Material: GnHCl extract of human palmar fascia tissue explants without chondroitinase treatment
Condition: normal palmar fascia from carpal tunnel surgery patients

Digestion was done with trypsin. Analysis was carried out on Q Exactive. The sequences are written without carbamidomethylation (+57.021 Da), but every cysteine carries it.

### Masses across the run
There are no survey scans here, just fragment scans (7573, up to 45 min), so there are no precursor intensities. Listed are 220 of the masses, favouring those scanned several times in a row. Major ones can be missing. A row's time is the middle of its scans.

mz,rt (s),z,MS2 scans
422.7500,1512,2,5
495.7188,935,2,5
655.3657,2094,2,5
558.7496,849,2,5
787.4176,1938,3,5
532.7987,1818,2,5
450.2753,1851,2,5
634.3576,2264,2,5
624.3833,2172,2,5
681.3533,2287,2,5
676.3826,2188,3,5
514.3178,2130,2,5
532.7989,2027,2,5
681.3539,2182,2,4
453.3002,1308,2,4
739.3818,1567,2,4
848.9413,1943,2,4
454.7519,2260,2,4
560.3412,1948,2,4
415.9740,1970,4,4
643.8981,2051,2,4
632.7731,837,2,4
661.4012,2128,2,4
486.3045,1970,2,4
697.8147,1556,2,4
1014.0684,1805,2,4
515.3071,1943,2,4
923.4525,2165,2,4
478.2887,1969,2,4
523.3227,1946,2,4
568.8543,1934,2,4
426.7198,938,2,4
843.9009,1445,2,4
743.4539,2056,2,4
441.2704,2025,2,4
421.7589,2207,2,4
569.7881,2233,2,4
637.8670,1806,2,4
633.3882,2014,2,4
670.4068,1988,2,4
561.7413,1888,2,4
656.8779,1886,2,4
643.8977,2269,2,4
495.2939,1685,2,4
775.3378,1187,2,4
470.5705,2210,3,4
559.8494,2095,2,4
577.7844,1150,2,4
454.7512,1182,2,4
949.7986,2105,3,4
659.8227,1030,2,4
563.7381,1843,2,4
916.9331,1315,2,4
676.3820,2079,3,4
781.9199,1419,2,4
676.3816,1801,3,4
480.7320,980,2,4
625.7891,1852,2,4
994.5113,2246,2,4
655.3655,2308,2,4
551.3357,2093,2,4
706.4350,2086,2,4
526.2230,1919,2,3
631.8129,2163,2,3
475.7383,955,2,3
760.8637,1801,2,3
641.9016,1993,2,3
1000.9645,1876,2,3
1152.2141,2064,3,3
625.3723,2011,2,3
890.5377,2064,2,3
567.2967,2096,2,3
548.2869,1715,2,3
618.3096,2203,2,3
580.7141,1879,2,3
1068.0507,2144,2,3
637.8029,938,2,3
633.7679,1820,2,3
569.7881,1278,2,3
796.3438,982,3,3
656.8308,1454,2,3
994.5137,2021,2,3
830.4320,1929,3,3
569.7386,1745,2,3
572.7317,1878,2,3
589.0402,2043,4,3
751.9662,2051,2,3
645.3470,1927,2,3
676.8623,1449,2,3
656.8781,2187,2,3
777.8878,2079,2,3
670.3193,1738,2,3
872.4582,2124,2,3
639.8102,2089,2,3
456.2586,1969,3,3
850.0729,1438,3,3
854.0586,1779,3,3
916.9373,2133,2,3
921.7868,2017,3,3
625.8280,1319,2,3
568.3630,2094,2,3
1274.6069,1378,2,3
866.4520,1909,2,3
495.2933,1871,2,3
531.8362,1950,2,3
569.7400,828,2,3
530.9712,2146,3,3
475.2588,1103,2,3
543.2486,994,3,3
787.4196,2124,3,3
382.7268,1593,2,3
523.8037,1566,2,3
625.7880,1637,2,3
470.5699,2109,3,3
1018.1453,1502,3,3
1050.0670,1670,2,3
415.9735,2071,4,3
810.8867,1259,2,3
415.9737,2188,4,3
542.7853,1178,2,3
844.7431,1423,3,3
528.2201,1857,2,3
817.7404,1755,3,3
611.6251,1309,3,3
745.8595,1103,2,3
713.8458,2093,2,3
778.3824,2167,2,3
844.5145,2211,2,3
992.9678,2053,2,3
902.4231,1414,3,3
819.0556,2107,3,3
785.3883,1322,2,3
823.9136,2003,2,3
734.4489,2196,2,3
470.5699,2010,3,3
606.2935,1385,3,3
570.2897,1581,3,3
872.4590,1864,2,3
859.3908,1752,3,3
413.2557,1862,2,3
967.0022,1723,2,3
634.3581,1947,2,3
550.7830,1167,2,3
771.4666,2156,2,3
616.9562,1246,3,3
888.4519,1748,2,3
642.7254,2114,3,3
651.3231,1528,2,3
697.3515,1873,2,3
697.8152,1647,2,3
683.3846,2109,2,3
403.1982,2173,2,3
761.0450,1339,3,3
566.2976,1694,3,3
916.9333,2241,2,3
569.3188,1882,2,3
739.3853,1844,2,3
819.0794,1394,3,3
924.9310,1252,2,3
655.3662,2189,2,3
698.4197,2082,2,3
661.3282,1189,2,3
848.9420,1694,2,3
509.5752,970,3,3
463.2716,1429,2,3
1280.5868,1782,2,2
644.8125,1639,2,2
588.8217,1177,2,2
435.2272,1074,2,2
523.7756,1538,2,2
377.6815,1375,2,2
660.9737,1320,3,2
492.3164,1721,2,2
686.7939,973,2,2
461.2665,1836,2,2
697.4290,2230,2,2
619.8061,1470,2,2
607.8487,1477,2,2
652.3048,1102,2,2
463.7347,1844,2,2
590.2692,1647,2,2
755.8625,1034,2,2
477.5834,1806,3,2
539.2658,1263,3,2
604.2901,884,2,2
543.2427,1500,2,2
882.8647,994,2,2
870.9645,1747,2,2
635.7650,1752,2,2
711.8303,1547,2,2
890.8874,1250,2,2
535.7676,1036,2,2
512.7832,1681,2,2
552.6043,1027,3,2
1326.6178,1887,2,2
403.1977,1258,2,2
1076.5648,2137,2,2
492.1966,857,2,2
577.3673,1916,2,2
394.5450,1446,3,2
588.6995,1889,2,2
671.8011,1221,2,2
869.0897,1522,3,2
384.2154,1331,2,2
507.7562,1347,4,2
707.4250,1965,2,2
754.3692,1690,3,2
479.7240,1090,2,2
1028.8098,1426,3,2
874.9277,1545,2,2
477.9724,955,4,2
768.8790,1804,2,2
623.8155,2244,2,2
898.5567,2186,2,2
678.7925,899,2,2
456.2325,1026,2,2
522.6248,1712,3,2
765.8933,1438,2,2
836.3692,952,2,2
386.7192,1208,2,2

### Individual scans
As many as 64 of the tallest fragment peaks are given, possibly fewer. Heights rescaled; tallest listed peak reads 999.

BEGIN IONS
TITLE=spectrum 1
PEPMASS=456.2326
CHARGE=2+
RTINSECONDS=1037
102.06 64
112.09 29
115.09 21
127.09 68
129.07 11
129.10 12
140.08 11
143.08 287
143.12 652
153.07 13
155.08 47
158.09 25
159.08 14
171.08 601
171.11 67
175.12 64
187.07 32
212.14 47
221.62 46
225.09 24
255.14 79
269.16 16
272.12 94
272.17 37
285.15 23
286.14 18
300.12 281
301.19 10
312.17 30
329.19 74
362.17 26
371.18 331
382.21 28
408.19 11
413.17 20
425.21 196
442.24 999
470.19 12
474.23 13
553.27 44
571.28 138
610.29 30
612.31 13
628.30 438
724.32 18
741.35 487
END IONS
What each peak is: 102.06: imm E, 112.09: imm R-17, 127.09: int. GP-28, 143.08: int. P[Oxidation]G-28, 143.12: a2, 155.08: int. GP, 158.09: y1-17, 159.08: int. GE-28, 171.08: int. P[Oxidation]G, 171.11: b2, 175.12: y1, 187.07: int. GE, 221.62: y4^2+, 255.14: y2-17, 272.17: y2, 286.14: y5^2+, 300.12: int. P[Oxidation]GE, 312.17: y3-17, 329.19: y3, 362.17: y7-18^2+, 371.18: y7^2+, 413.17: int. P[Oxidation]GEP[Oxidation], 425.21: y4-17, 442.24: y4, 470.19: int. P[Oxidation]GEP[Oxidation]G, 553.27: y5-18, 571.28: y5, 610.29: y6-18, 628.30: y6, 724.32: y7-17, 741.35: y7
Match: GLP[Oxidation]GEP[Oxidation]GPR (highly likely)
From: Collagen alpha-1(V) chain (COL5A1, P20908)

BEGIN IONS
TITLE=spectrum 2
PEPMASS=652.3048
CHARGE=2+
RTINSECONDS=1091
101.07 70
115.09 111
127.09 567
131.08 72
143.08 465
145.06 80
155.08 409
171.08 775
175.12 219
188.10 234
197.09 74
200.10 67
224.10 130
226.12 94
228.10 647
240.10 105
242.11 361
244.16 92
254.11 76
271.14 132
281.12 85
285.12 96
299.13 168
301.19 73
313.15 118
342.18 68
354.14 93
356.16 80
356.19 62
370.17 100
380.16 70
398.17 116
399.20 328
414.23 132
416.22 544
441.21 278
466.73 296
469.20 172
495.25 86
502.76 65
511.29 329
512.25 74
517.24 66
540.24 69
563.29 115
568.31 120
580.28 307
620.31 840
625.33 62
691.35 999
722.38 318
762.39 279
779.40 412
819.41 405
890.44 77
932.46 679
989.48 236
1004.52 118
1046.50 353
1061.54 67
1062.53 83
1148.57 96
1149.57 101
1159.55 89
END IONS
What each peak is: 115.09: int. AA-28, 143.08: int. AA, 145.06: b2, 171.08: int. P[Oxidation]G, 175.12: y1, 200.10: int. GAA, 228.10: int. P[Oxidation]GG, 240.10: b3-18, 242.11: int. P[Oxidation]GA, 285.12: int. GGP[Oxidation]G, 299.13: int. GP[Oxidation]GA, 313.15: int. P[Oxidation]GAA, 354.14: b5-18, 370.17: int. P[Oxidation]GAAG, 398.17: int. P[Oxidation]GGP[Oxidation]G, 399.20: y4-17, 416.22: y4, 466.73: y10^2+, 469.20: int. P[Oxidation]GGP[Oxidation]GA, 495.25: y11^2+, 517.24: int. P[Oxidation]GAAGF, 563.29: y5, 580.28: y13^2+, 620.31: y6, 691.35: y7, 762.39: y8, 819.41: y9, 932.46: y10, 989.48: y11, 1046.50: y12, 1159.55: y13
Match: GSP[Oxidation]GGP[Oxidation]GAAGFP[Oxidation]GAR (more likely than not)
From: Collagen alpha-1(III) chain (COL3A1, P02461), if the peptide is right

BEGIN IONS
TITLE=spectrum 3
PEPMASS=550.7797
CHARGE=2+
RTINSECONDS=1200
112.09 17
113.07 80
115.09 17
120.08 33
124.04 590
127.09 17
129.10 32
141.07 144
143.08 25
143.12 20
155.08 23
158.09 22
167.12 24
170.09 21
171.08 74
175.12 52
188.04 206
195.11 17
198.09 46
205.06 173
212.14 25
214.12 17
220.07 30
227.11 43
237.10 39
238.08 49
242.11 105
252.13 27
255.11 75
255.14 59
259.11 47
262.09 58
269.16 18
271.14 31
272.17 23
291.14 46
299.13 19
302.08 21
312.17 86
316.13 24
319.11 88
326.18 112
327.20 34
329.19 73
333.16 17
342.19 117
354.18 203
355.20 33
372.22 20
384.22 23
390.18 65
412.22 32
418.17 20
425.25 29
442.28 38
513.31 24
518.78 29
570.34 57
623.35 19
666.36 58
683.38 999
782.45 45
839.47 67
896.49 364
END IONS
What each peak is: 112.09: imm R-17, 127.09: int. GP-28, 141.07: b2-64, 143.08: int. P[Oxidation]G-28, 155.08: int. GP, 158.09: y1-17, 171.08: int. P[Oxidation]G, 175.12: y1, 198.09: b3-64, 205.06: b2, 214.12: int. GGV, 242.11: int. P[Oxidation]GA, 255.11: b4-64, 255.14: y2-17, 262.09: b3, 272.17: y2, 312.17: y3-17, 319.11: b4, 329.19: y3, 342.19: y7^2+, 354.18: b5-64, 355.20: int. P[Oxidation]GAL, 390.18: a5, 412.22: int. P[Oxidation]GALG, 418.17: b5, 425.25: y4-17, 442.28: y4, 513.31: y5, 518.78: precursor-64^2+, 570.34: y6, 666.36: y7-17, 683.38: y7, 782.45: y8, 839.47: y9, 896.49: y10
Match: GM[Oxidation]GGVP[Oxidation]GALGPR (highly likely)
From: Collagen alpha-1(VIII) chain (COL8A1, P27658)

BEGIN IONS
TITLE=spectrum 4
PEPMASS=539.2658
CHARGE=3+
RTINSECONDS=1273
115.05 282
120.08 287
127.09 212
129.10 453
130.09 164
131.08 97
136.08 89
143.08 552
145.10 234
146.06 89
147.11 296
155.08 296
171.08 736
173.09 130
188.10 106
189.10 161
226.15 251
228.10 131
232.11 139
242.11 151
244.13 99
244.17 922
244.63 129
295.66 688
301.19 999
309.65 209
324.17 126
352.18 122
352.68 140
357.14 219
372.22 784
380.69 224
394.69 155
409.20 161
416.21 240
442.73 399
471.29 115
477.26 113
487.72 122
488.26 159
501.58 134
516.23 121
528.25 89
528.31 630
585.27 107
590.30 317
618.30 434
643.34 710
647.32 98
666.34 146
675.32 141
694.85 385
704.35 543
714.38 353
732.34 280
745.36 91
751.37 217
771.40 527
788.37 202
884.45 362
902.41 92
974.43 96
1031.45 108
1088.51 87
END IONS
What each peak is: 115.05: b2, 120.08: imm F, 127.09: int. GP-28, 129.10: y1-18, 130.09: y1-17, 143.08: int. GP[Oxidation]-28, 147.11: y1, 155.08: int. GP, 171.08: int. GP[Oxidation], 226.15: y2-18, 228.10: b3, 242.11: int. P[Oxidation]GA, 244.17: y2, 301.19: y3, 357.14: int. P[Oxidation]GAD, 372.22: y4, 442.73: y10^2+, 471.29: y5, 528.25: b6, 528.31: y6, 585.27: b7, 618.30: int. P[Oxidation]GSRGF, 643.34: y7, 666.34: y14^2+, 694.85: y15^2+, 704.35: a8, 714.38: y8, 732.34: b8, 751.37: y16^2+, 771.40: y9, 884.45: y10, 902.41: b10
Match: GGP[Oxidation]GSRGFP[Oxidation]GADGVAGPK (highly likely)
From: Collagen alpha-1(I) chain (COL1A1, P02452)

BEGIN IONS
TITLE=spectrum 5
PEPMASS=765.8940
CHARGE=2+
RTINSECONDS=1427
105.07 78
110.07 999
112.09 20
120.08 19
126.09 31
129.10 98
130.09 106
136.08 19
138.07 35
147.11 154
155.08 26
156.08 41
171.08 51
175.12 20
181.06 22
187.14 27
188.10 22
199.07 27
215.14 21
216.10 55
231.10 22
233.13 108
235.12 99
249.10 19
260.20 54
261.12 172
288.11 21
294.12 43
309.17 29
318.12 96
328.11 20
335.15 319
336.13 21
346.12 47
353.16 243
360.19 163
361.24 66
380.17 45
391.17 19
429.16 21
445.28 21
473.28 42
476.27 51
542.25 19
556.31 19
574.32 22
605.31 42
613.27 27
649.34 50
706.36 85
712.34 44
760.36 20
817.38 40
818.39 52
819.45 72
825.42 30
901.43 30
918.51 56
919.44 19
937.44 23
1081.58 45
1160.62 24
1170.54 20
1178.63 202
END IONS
What each peak is: 110.07: imm H, 129.10: y1-18, 130.09: y1-17, 136.08: imm Y, 147.11: y1, 187.14: int. LT-28, 188.10: a2, 199.07: b2-17, 215.14: int. LT, 216.10: b2, 231.10: int. TE, 233.13: int. PY-28, 235.12: int. HP, 260.20: y2, 261.12: int. PY, 328.11: int. TED-18, 335.15: b3-18, 336.13: b3-17, 346.12: int. TED, 353.16: b3, 360.19: int. PYV, 361.24: y3, 473.28: int. PYVL, 476.27: y4, 574.32: int. PYVLT, 605.31: y5, 613.27: b5, 649.34: y11-18^2+, 706.36: y6, 712.34: b6, 819.45: y7, 825.42: b7, 918.51: y8, 1081.58: y9, 1160.62: y10-18, 1170.54: b10, 1178.63: y10
Match: SQHPYVLTEDTLK (almost certain)
From: Collagen alpha-3(VI) chain (COL6A3, P12111)

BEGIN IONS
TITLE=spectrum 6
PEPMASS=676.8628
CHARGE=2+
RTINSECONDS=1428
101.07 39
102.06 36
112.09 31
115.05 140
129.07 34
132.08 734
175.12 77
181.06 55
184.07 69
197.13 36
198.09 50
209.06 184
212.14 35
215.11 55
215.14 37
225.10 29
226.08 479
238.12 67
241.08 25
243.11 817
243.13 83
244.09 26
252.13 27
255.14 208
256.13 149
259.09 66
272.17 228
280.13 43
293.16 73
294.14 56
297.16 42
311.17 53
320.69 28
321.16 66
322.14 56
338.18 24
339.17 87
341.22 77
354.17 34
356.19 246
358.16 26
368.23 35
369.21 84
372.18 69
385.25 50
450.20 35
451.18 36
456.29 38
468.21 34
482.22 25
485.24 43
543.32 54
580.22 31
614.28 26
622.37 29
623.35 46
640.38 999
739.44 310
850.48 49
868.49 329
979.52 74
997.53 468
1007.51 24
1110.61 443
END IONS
What each peak is: 101.07: imm Q, 102.06: imm E, 112.09: imm R-17, 175.12: y1, 197.13: int. VP, 215.11: a2, 215.14: int. LE-28, 225.10: b2-18, 226.08: b2-17, 238.12: int. PSA-18, 241.08: int. EE-18, 243.11: b2, 243.13: int. LE, 255.14: y2-17, 256.13: int. PSA, 259.09: int. EE, 272.17: y2, 320.69: y6^2+, 338.18: b3-18, 339.17: b3-17, 354.17: int. LEE-18, 356.19: b3, 358.16: int. EEV, 368.23: y3-17, 369.21: int. PSAL, 372.18: int. LEE, 385.25: y3, 456.29: y4, 468.21: b4-17, 485.24: b4, 543.32: y5, 614.28: b5, 622.37: y6-18, 623.35: y6-17, 640.38: y6, 739.44: y7, 850.48: y8-18, 868.49: y8, 979.52: y9-18, 997.53: y9, 1110.61: y10
Match: NQLEEVPSALPR (almost certain)
From: Prolargin (PRELP, P51888)

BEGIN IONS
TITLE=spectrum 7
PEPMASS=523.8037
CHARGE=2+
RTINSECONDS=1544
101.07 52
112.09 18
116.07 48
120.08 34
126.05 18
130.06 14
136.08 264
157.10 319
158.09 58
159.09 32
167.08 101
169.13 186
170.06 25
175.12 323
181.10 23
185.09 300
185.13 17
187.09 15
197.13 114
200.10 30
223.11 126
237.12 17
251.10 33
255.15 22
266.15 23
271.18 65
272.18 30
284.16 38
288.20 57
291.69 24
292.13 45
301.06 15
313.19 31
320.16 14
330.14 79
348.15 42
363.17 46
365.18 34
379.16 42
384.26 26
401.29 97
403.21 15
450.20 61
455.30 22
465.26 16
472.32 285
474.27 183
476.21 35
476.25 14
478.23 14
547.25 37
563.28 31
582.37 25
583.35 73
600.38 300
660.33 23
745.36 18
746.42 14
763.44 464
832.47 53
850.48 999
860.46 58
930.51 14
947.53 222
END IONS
What each peak is: 101.07: imm Q, 112.09: imm R-17, 136.08: imm Y, 157.10: int. PS-28, 158.09: y1-17, 167.08: int. PS-18, 169.13: a2, 175.12: y1, 185.09: int. PS, 185.13: int. AL, 197.13: b2, 200.10: int. QA, 223.11: int. SY-28, 251.10: int. SY, 266.15: b3-18, 271.18: y2-17, 284.16: b3, 288.20: y2, 292.13: int. YQ, 313.19: int. QAL, 330.14: int. PSY-18, 348.15: int. PSY, 363.17: int. YQA, 379.16: int. SYQ, 384.26: y3-17, 401.29: y3, 450.20: int. SYQA, 455.30: y4-17, 465.26: y8-18^2+, 472.32: y4, 474.27: y8^2+, 476.21: int. PSYQ, 476.25: int. YQAL, 547.25: int. PSYQA, 583.35: y5-17, 600.38: y5, 660.33: int. PSYQAL, 746.42: y6-17, 763.44: y6, 832.47: y7-18, 850.48: y7, 930.51: y8-17, 947.53: y8
Match: VPSYQALLR (almost certain)
From: Collagen alpha-1(VI) chain (COL6A1, P12109)

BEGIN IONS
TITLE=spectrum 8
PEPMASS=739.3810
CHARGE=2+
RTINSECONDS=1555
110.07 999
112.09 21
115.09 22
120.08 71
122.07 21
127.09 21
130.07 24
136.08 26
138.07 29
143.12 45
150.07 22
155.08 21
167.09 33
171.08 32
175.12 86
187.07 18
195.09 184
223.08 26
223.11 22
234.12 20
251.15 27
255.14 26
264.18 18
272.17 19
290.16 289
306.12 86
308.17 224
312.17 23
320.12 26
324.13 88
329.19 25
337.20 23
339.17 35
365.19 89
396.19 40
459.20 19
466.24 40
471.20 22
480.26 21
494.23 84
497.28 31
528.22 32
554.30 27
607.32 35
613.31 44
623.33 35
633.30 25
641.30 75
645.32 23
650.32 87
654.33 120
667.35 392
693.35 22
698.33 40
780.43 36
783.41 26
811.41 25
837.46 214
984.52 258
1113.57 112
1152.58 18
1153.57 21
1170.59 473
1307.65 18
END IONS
What each peak is: 110.07: imm H, 112.09: imm R-17, 120.08: imm F, 127.09: int. GP-28, 143.12: a2, 155.08: int. GP, 167.09: int. HG-28, 171.08: int. P[Oxidation]G, 175.12: y1, 187.07: int. GE, 195.09: int. HG, 251.15: int. LH, 255.14: y2-17, 272.17: y2, 290.16: b3-18, 306.12: int. HGE-18, 308.17: b3, 312.17: y3-17, 324.13: int. HGE, 329.19: y3, 337.20: a4, 339.17: int. P[Oxidation]GPA, 365.19: b4, 396.19: int. P[Oxidation]GPAG, 466.24: a5, 471.20: int. HGEF, 480.26: y5-17, 494.23: b5, 497.28: y5, 554.30: y6, 613.31: a6, 641.30: b6, 645.32: y13-18^2+, 650.32: y7-17, 654.33: y13^2+, 667.35: y7, 698.33: b7, 780.43: y8, 783.41: a8, 811.41: b8, 837.46: y9, 984.52: y10, 1113.57: y11, 1152.58: y12-18, 1153.57: y12-17, 1170.59: y12, 1307.65: y13
Match: GLHGEFGLP[Oxidation]GPAGPR (highly likely)
From: Collagen alpha-2(I) chain (COL1A2, P08123)

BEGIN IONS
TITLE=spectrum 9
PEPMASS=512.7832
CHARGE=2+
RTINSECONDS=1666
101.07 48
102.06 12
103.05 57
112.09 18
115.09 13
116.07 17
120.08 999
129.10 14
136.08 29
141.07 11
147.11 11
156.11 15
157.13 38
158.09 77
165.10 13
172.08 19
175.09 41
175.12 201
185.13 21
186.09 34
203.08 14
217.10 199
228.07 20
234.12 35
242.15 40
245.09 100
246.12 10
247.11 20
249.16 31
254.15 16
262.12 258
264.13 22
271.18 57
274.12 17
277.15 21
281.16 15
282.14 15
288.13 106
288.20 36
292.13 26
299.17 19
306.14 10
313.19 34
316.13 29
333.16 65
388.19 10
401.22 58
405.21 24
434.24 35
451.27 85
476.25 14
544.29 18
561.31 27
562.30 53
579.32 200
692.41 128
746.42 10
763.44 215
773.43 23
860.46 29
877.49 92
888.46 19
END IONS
What each peak is: 101.07: imm Q, 112.09: imm R-17, 120.08: imm F, 136.08: imm Y, 157.13: int. AL-28, 158.09: y1-17, 175.12: y1, 185.13: int. AL, 186.09: int. NA, 234.12: a2, 242.15: int. LQ, 245.09: b2-17, 249.16: int. YL-28, 262.12: b2, 264.13: int. QY-28, 271.18: y2-17, 277.15: int. YL, 288.20: y2, 292.13: int. QY, 299.17: int. NAL, 313.19: int. ALQ, 316.13: b3-17, 333.16: b3, 405.21: int. LQY, 434.24: y3-17, 451.27: y3, 476.25: int. ALQY, 561.31: y4-18, 562.30: y4-17, 579.32: y4, 692.41: y5, 746.42: y6-17, 763.44: y6, 860.46: y7-17, 877.49: y7
Match: FNALQYLR (almost certain)
From: Lumican (LUM, P51884)

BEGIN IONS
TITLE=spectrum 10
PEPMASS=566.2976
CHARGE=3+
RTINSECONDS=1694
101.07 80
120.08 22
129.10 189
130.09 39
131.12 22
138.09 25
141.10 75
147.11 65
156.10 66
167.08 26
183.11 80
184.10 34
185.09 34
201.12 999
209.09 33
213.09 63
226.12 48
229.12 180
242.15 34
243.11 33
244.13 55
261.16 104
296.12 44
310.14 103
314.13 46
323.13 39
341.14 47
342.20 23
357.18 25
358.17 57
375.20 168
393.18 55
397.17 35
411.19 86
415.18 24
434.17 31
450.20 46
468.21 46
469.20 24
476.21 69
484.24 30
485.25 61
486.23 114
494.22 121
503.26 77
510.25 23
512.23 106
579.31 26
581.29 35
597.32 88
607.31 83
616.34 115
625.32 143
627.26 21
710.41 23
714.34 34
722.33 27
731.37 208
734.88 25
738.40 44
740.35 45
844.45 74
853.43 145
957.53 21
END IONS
What each peak is: 101.07: imm Q, 129.10: y1-18, 130.09: y1-17, 147.11: y1, 185.09: int. PD-28, 201.12: a2, 213.09: int. PD, 229.12: b2, 242.15: int. LQ, 243.11: int. QN, 244.13: y2-17, 261.16: y2, 296.12: int. PDT-18, 310.14: int. PPD, 314.13: int. PDT, 342.20: int. LLD, 357.18: int. DLQ, 358.17: y3-17, 375.20: y3, 411.19: int. PPDT, 415.18: int. PDTT, 485.25: y4-18, 486.23: y4-17, 503.26: y4, 512.23: int. PPDTT, 616.34: y5, 625.32: int. PPDTTL, 714.34: y6-17, 722.33: b7-18, 731.37: y6, 734.88: y13^2+, 740.35: b7, 844.45: y7, 853.43: b8, 957.53: y8
Match: DLPPDTTLLDLQNNK (almost certain)
From: Decorin (DCN, P07585)

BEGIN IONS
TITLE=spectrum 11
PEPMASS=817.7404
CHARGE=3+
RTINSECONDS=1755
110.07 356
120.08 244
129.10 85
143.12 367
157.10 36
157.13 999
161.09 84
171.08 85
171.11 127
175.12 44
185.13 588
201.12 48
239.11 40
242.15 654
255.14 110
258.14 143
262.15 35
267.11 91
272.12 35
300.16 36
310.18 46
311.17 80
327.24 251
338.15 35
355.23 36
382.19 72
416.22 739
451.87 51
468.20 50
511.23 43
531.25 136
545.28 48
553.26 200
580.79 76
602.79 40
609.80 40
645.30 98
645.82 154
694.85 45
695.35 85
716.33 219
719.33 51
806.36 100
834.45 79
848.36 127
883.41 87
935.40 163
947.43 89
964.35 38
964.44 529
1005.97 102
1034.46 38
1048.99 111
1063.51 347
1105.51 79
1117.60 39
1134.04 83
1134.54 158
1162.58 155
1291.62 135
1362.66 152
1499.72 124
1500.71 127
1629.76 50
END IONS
What each peak is: 110.07: imm H, 120.08: imm F, 143.12: int. LG-28, 157.13: a2, 171.11: int. LG, 175.12: y1, 185.13: b2, 201.12: int. IS, 239.11: int. HE-28, 242.15: b3, 255.14: y2-17, 258.14: int. GIS, 267.11: int. HE, 300.16: int. AEV, 327.24: a4, 338.15: int. EHA, 355.23: b4, 382.19: int. PFH, 416.22: y4, 511.23: int. PFHE, 531.25: y5, 545.28: b10^2+, 580.79: b11^2+, 694.85: b13^2+, 716.33: y7, 719.33: int. PFHEHA, 883.41: y16^2+, 964.44: y9, 1048.99: y19^2+, 1063.51: y10, 1134.04: y21^2+, 1134.54: y21^2+ M+1, 1162.58: y11, 1291.62: y12, 1362.66: y13, 1499.72: y14, 1500.71: y14 M+1
Match: ALGISPFHEHAEVVFTANDSGPR (almost certain)
From: Transthyretin (TTR, P02766)

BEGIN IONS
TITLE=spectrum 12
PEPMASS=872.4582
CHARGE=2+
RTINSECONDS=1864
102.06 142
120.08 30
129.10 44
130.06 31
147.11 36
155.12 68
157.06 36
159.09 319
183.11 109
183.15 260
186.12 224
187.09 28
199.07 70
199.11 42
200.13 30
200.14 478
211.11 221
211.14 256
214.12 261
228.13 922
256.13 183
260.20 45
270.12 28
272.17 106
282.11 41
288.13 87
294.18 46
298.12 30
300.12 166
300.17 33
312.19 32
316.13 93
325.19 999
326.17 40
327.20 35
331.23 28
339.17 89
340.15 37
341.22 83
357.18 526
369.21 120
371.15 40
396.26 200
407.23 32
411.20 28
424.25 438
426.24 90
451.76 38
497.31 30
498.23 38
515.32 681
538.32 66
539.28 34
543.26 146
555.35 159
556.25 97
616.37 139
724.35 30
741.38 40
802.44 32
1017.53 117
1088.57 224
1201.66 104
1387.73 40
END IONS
What each peak is: 102.06: imm E, 129.10: y1-18, 147.11: y1, 159.09: imm W, 199.11: int. TP, 200.14: a2, 211.11: b2-17, 228.13: b2, 256.13: int. PSA, 260.20: y2, 270.12: int. TW-18, 272.17: int. WI-28, 288.13: int. TW, 298.12: int. EW-18, 300.17: int. WI, 316.13: int. EW, 331.23: y3, 339.17: b3-18, 340.15: b3-17, 357.18: b3, 369.21: int. PSAL, 497.31: y5-18, 515.32: y5, 543.26: b4, 616.37: y6, 802.44: y7, 1017.53: y10, 1088.57: y11, 1201.66: y12, 1387.73: y13
Match: NLEWIAGGTWTPSALK (almost certain)
From: Collagen alpha-2(VI) chain (COL6A2, P12110)

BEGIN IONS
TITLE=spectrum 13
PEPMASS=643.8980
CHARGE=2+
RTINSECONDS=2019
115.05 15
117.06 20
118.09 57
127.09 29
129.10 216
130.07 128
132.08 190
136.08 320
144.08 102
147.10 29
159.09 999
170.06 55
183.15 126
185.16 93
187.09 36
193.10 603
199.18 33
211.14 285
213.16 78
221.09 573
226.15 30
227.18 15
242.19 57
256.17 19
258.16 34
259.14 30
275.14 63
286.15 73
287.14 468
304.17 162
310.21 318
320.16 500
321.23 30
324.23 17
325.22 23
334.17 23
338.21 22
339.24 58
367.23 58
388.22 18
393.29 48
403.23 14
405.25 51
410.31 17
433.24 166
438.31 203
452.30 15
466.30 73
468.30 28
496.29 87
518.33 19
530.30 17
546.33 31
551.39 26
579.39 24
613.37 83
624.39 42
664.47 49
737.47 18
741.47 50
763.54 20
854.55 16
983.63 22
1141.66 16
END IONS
What each peak is: 118.09: y1, 136.08: imm Y, 159.09: imm W, 183.15: int. PL-28, 185.16: int. VI-28, 193.10: a2, 199.18: int. II-28, 211.14: int. PL, 213.16: int. VI, 221.09: b2, 226.15: int. KP, 227.18: int. II, 242.19: int. IK, 286.15: y2-18, 304.17: y2, 310.21: int. PLV, 320.16: b3, 339.24: int. IKP, 403.23: y3, 405.25: a4, 433.24: b4, 438.31: int. KPLV, 496.29: int. PLVW, 518.33: a5, 546.33: b5, 613.37: y5, 741.47: y6, 854.55: y7, 983.63: b9
Match: GYVIIKPLVWV (almost certain)
From: Serum amyloid P-component (APCS, P02743)

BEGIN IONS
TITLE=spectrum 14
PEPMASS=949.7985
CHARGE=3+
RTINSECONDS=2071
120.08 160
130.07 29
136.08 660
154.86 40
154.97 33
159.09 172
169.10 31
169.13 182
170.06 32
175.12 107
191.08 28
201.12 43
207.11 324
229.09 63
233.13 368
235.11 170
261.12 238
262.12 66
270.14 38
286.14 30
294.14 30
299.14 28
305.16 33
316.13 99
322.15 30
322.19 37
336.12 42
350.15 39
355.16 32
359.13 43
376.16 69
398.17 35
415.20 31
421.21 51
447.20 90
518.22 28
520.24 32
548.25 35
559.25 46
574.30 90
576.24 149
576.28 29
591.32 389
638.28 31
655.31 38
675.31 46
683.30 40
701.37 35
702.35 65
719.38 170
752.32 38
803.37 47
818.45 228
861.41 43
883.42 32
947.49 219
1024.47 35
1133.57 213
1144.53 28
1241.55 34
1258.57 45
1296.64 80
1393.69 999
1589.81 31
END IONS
What each peak is: 120.08: imm F, 136.08: imm Y, 159.09: imm W, 169.10: int. PA, 175.12: y1, 201.12: int. IS, 207.11: a2, 229.09: int. NN, 233.13: int. PY-28, 235.11: b2, 261.12: int. PY, 262.12: int. FN, 270.14: int. PAT, 286.14: int. N[Deamidated]GI, 305.16: y2-17, 316.13: int. WE, 322.15: int. YW-28, 322.19: y2, 336.12: int. YN[Deamidated]G, 350.15: int. YW, 376.16: int. FNN, 398.17: b3, 415.20: int. WEV, 447.20: int. PYW, 574.30: y5-17, 576.24: int. PYWE, 591.32: y5, 655.31: a6, 675.31: int. PYWEV, 683.30: b6, 701.37: y6-18, 702.35: y6-17, 719.38: y6, 752.32: b7-18, 803.37: int. PYWEVQ, 818.45: y7, 883.42: b8, 947.49: y8, 1133.57: y9, 1144.53: b10, 1241.55: b11-17, 1258.57: b11, 1296.64: y10, 1393.69: y11, 1589.81: y13
Match: AYYN[Deamidated]GISLFNNPVPYWEVQPATFR (highly likely)
From: Biglycan (BGN, P21810)

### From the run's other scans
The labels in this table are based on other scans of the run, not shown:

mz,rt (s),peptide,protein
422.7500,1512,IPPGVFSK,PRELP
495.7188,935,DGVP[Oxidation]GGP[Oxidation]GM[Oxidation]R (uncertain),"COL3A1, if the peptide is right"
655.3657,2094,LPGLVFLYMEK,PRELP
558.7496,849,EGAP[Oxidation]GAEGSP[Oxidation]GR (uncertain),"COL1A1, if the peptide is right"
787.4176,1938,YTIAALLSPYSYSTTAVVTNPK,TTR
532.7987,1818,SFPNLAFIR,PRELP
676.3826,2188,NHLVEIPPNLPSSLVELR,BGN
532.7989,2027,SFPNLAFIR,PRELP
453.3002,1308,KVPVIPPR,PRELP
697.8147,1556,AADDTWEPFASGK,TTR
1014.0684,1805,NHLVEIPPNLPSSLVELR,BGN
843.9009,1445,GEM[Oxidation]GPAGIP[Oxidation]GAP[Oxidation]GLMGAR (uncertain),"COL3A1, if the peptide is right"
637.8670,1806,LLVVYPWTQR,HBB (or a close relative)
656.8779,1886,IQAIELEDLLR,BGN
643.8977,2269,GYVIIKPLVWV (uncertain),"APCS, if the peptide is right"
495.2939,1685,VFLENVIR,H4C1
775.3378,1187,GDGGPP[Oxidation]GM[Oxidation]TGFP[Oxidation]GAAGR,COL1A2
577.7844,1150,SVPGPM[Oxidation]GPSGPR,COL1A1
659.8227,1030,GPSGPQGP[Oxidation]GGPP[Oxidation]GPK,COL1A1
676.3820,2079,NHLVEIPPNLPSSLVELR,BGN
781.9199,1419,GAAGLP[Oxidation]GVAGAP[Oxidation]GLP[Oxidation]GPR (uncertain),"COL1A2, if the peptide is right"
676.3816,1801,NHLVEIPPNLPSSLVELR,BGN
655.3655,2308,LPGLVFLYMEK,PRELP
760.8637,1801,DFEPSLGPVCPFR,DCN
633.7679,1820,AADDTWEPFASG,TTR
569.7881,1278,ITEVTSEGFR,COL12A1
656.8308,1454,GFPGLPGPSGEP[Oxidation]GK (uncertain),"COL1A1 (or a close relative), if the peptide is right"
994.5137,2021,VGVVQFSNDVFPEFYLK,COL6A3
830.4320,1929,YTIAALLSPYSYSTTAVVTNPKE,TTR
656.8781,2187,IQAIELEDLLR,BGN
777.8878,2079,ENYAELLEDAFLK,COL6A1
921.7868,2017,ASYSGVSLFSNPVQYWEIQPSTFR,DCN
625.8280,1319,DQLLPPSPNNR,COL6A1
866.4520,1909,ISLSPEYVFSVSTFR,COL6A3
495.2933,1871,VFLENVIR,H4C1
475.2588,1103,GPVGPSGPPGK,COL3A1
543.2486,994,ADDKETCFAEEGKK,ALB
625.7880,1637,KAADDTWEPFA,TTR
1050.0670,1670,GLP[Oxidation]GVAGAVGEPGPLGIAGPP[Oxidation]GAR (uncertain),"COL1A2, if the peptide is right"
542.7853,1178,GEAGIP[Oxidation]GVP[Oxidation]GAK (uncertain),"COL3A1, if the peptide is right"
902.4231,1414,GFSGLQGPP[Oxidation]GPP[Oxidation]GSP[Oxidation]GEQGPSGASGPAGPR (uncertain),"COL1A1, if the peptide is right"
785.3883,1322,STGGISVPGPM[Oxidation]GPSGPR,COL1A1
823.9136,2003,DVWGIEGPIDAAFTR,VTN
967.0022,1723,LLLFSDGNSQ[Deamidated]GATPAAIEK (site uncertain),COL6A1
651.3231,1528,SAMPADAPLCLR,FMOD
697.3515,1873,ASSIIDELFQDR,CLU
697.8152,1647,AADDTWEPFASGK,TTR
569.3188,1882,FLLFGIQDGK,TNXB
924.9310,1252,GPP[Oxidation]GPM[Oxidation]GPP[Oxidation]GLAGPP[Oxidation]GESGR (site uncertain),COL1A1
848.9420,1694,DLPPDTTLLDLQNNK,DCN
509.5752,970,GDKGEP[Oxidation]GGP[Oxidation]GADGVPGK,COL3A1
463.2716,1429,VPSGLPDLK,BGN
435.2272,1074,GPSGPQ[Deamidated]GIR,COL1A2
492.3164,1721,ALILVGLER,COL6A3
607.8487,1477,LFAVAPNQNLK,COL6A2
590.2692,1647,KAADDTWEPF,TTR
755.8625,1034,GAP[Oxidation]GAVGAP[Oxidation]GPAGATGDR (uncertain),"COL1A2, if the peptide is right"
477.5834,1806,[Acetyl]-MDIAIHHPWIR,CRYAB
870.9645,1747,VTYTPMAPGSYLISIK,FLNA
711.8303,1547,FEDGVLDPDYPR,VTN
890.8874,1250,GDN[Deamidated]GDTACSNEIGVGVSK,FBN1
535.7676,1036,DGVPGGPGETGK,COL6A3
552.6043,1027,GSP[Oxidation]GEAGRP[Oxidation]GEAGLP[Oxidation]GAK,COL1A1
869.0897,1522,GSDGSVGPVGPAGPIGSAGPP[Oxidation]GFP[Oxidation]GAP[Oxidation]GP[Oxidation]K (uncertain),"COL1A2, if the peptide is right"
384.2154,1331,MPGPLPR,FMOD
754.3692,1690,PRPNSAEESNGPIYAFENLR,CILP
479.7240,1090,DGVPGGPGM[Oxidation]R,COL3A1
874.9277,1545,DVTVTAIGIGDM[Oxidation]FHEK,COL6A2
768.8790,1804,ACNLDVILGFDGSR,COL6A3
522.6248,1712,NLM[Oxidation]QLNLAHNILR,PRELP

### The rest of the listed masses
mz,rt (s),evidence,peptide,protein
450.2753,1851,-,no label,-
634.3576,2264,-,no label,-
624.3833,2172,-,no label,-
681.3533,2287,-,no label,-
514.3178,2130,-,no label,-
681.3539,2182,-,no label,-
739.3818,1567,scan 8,GLHGEFGLP[Oxidation]GPAGPR,COL1A2
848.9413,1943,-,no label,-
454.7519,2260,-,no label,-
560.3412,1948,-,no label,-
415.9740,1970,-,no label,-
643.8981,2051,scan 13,GYVIIKPLVWV,APCS
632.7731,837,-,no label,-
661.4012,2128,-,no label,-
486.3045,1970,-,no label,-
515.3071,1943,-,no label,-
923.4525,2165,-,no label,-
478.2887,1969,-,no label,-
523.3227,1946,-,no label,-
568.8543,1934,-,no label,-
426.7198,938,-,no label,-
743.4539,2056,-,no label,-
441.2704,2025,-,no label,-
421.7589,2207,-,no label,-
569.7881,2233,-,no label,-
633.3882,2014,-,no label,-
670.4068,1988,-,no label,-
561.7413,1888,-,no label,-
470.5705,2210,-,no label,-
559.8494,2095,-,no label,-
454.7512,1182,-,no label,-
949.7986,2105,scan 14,AYYN[Deamidated]GISLFNNPVPYWEVQPATFR,BGN
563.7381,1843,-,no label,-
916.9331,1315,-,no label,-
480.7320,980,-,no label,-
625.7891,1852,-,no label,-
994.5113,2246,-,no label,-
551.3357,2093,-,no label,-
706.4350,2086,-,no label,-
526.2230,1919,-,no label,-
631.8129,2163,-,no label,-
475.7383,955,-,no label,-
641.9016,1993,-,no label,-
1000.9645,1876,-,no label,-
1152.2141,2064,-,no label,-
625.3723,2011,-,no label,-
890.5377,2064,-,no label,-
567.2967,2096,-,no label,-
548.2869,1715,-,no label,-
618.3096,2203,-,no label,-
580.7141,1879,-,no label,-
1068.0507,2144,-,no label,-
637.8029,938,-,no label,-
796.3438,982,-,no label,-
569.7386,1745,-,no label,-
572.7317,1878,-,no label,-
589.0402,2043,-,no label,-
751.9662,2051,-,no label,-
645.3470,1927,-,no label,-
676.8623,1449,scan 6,NQLEEVPSALPR,PRELP
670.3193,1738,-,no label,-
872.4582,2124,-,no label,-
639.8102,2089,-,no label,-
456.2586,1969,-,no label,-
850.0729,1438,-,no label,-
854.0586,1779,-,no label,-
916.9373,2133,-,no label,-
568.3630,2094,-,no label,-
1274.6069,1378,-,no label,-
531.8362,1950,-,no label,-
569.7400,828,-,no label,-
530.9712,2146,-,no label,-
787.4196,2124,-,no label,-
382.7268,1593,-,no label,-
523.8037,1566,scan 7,VPSYQALLR,COL6A1
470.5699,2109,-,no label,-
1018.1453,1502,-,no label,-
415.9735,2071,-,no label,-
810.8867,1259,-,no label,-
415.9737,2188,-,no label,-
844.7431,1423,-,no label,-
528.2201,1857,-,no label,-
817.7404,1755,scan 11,ALGISPFHEHAEVVFTANDSGPR,TTR
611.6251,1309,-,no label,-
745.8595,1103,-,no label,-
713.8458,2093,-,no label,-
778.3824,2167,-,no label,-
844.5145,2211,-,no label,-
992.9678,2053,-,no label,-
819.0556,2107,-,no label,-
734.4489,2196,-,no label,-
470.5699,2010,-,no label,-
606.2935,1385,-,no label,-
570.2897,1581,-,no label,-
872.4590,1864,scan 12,NLEWIAGGTWTPSALK,COL6A2
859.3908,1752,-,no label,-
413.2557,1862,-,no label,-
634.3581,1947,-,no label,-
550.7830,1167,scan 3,GM[Oxidation]GGVP[Oxidation]GALGPR,COL8A1
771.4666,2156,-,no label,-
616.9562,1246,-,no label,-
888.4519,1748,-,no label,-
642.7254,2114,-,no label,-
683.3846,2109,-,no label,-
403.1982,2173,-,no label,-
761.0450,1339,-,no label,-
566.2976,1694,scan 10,DLPPDTTLLDLQNNK,DCN
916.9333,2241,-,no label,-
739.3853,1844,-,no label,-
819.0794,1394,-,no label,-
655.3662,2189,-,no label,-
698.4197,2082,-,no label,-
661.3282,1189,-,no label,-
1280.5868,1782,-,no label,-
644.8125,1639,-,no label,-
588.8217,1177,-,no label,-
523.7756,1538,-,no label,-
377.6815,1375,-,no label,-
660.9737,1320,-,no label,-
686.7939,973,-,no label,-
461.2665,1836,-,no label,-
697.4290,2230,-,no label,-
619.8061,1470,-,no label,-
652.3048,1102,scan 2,GSP[Oxidation]GGP[Oxidation]GAAGFP[Oxidation]GAR (uncertain),"COL3A1, if the peptide is right"
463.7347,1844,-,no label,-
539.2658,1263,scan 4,GGP[Oxidation]GSRGFP[Oxidation]GADGVAGPK,COL1A1
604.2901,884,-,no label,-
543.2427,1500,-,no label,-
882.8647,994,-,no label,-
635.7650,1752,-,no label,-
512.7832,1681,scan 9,FNALQYLR,LUM
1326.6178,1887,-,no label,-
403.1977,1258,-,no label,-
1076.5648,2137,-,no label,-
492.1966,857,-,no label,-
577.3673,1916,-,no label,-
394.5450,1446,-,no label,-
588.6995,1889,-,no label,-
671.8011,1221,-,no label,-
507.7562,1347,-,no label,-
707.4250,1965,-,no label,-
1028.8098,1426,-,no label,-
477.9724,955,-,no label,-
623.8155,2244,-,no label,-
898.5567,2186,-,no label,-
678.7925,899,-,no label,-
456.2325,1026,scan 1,GLP[Oxidation]GEP[Oxidation]GPR,COL5A1
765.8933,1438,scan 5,SQHPYVLTEDTLK,COL6A3
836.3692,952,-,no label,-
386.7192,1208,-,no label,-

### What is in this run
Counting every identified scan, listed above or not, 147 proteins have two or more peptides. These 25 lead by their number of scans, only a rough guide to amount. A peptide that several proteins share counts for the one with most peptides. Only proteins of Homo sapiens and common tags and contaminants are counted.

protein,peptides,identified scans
"Collagen alpha-1(I) chain (COL1A1, P02452)",56,257
"Collagen alpha-2(I) chain (COL1A2, P08123)",56,234
"Collagen alpha-3(VI) chain (COL6A3, P12111)",111,199
"Collagen alpha-1(III) chain (COL3A1, P02461)",44,105
"Collagen alpha-1(XII) chain (COL12A1, Q99715)",77,96
"Fibrillin-1 (FBN1, P35555)",67,95
"Prolargin (PRELP, P51888)",20,77
"Transthyretin (TTR, P02766)",23,74
"Biglycan (BGN, P21810)",18,69
"Tenascin-X (TNXB, P22105)",59,66
"Collagen alpha-1(VI) chain (COL6A1, P12109)",33,66
"Fibronectin (FN1, P02751)",50,60
"Collagen alpha-2(VI) chain (COL6A2, P12110)",25,58
"Decorin (DCN, P07585)",18,47
"Cartilage oligomeric matrix protein (COMP, P49747)",23,40
"Cartilage intermediate layer protein 1 (CILP, O75339)",20,36
"Fibromodulin (FMOD, Q06828)",12,36
"Tenascin (TNC, P24821)",29,33
"Keratin, type II cytoskeletal 1 (KRT1, P04264), a common contaminant",28,32
"Basement membrane-specific heparan sulfate proteoglycan core protein (HSPG2, P98160)",28,31
"Myosin-7 (MYH7, P12883)",28,30
"Actin, cytoplasmic 2 (ACTG1, P63261)",18,30
"Keratin, type I cytoskeletal 10 (KRT10, P13645), a common contaminant",22,29
"Vimentin (VIM, P08670)",23,27
"Albumin (ALB, P02768)",23,24

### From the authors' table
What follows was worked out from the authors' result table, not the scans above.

Protein profiles of normal human palmar fascia and Dupuytren's cord and nodule tissue

Dupuytren's disease is a fibroproliferative disorder of the palmar fascia in which collagen-rich cords and cell-dense nodules form and pull the fingers into flexion. Surgical tissue from Dupuytren's patients was separated into cord and nodule, and normal palmar fascia was taken from patients having carpal tunnel surgery. Tissue explants were briefly cultured in medium containing heavy lysine and then extracted with guanidine hydrochloride without chondroitinase pre-treatment. Proteins were compared by label-free spectral counting.

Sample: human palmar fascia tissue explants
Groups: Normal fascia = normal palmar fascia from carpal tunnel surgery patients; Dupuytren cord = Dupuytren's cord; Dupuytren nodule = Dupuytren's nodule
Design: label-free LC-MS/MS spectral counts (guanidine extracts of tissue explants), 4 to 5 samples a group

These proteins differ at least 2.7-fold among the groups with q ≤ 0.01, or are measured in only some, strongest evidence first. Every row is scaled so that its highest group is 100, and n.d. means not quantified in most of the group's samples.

| gene | description | Normal fascia | Dupuytren cord | Dupuytren nodule |
| --- | --- | --- | --- | --- |
| COL14A1 | Collagen alpha-1(XIV) chain | 3 | 67 | 100 |
| CLU | Clusterin | 100 | 12 | 7 |
| VTN | Vitronectin | 100 | 8 | 6 |
| CILP | Cartilage intermediate layer protein 1 | 100 | 12 | 6 |
| COL3A1 | Collagen alpha-1(III) chain | 31 | 93 | 100 |

Type III and type XIV collagens reach their highest levels in nodule, with cord next, which fits accumulation of collagen-rich matrix in Dupuytren's tissue. Cartilage intermediate layer protein 1, clusterin and vitronectin are highest in normal fascia. Clusterin and vitronectin also circulate in plasma, and the controls come from carpal tunnel patients, not healthy hands.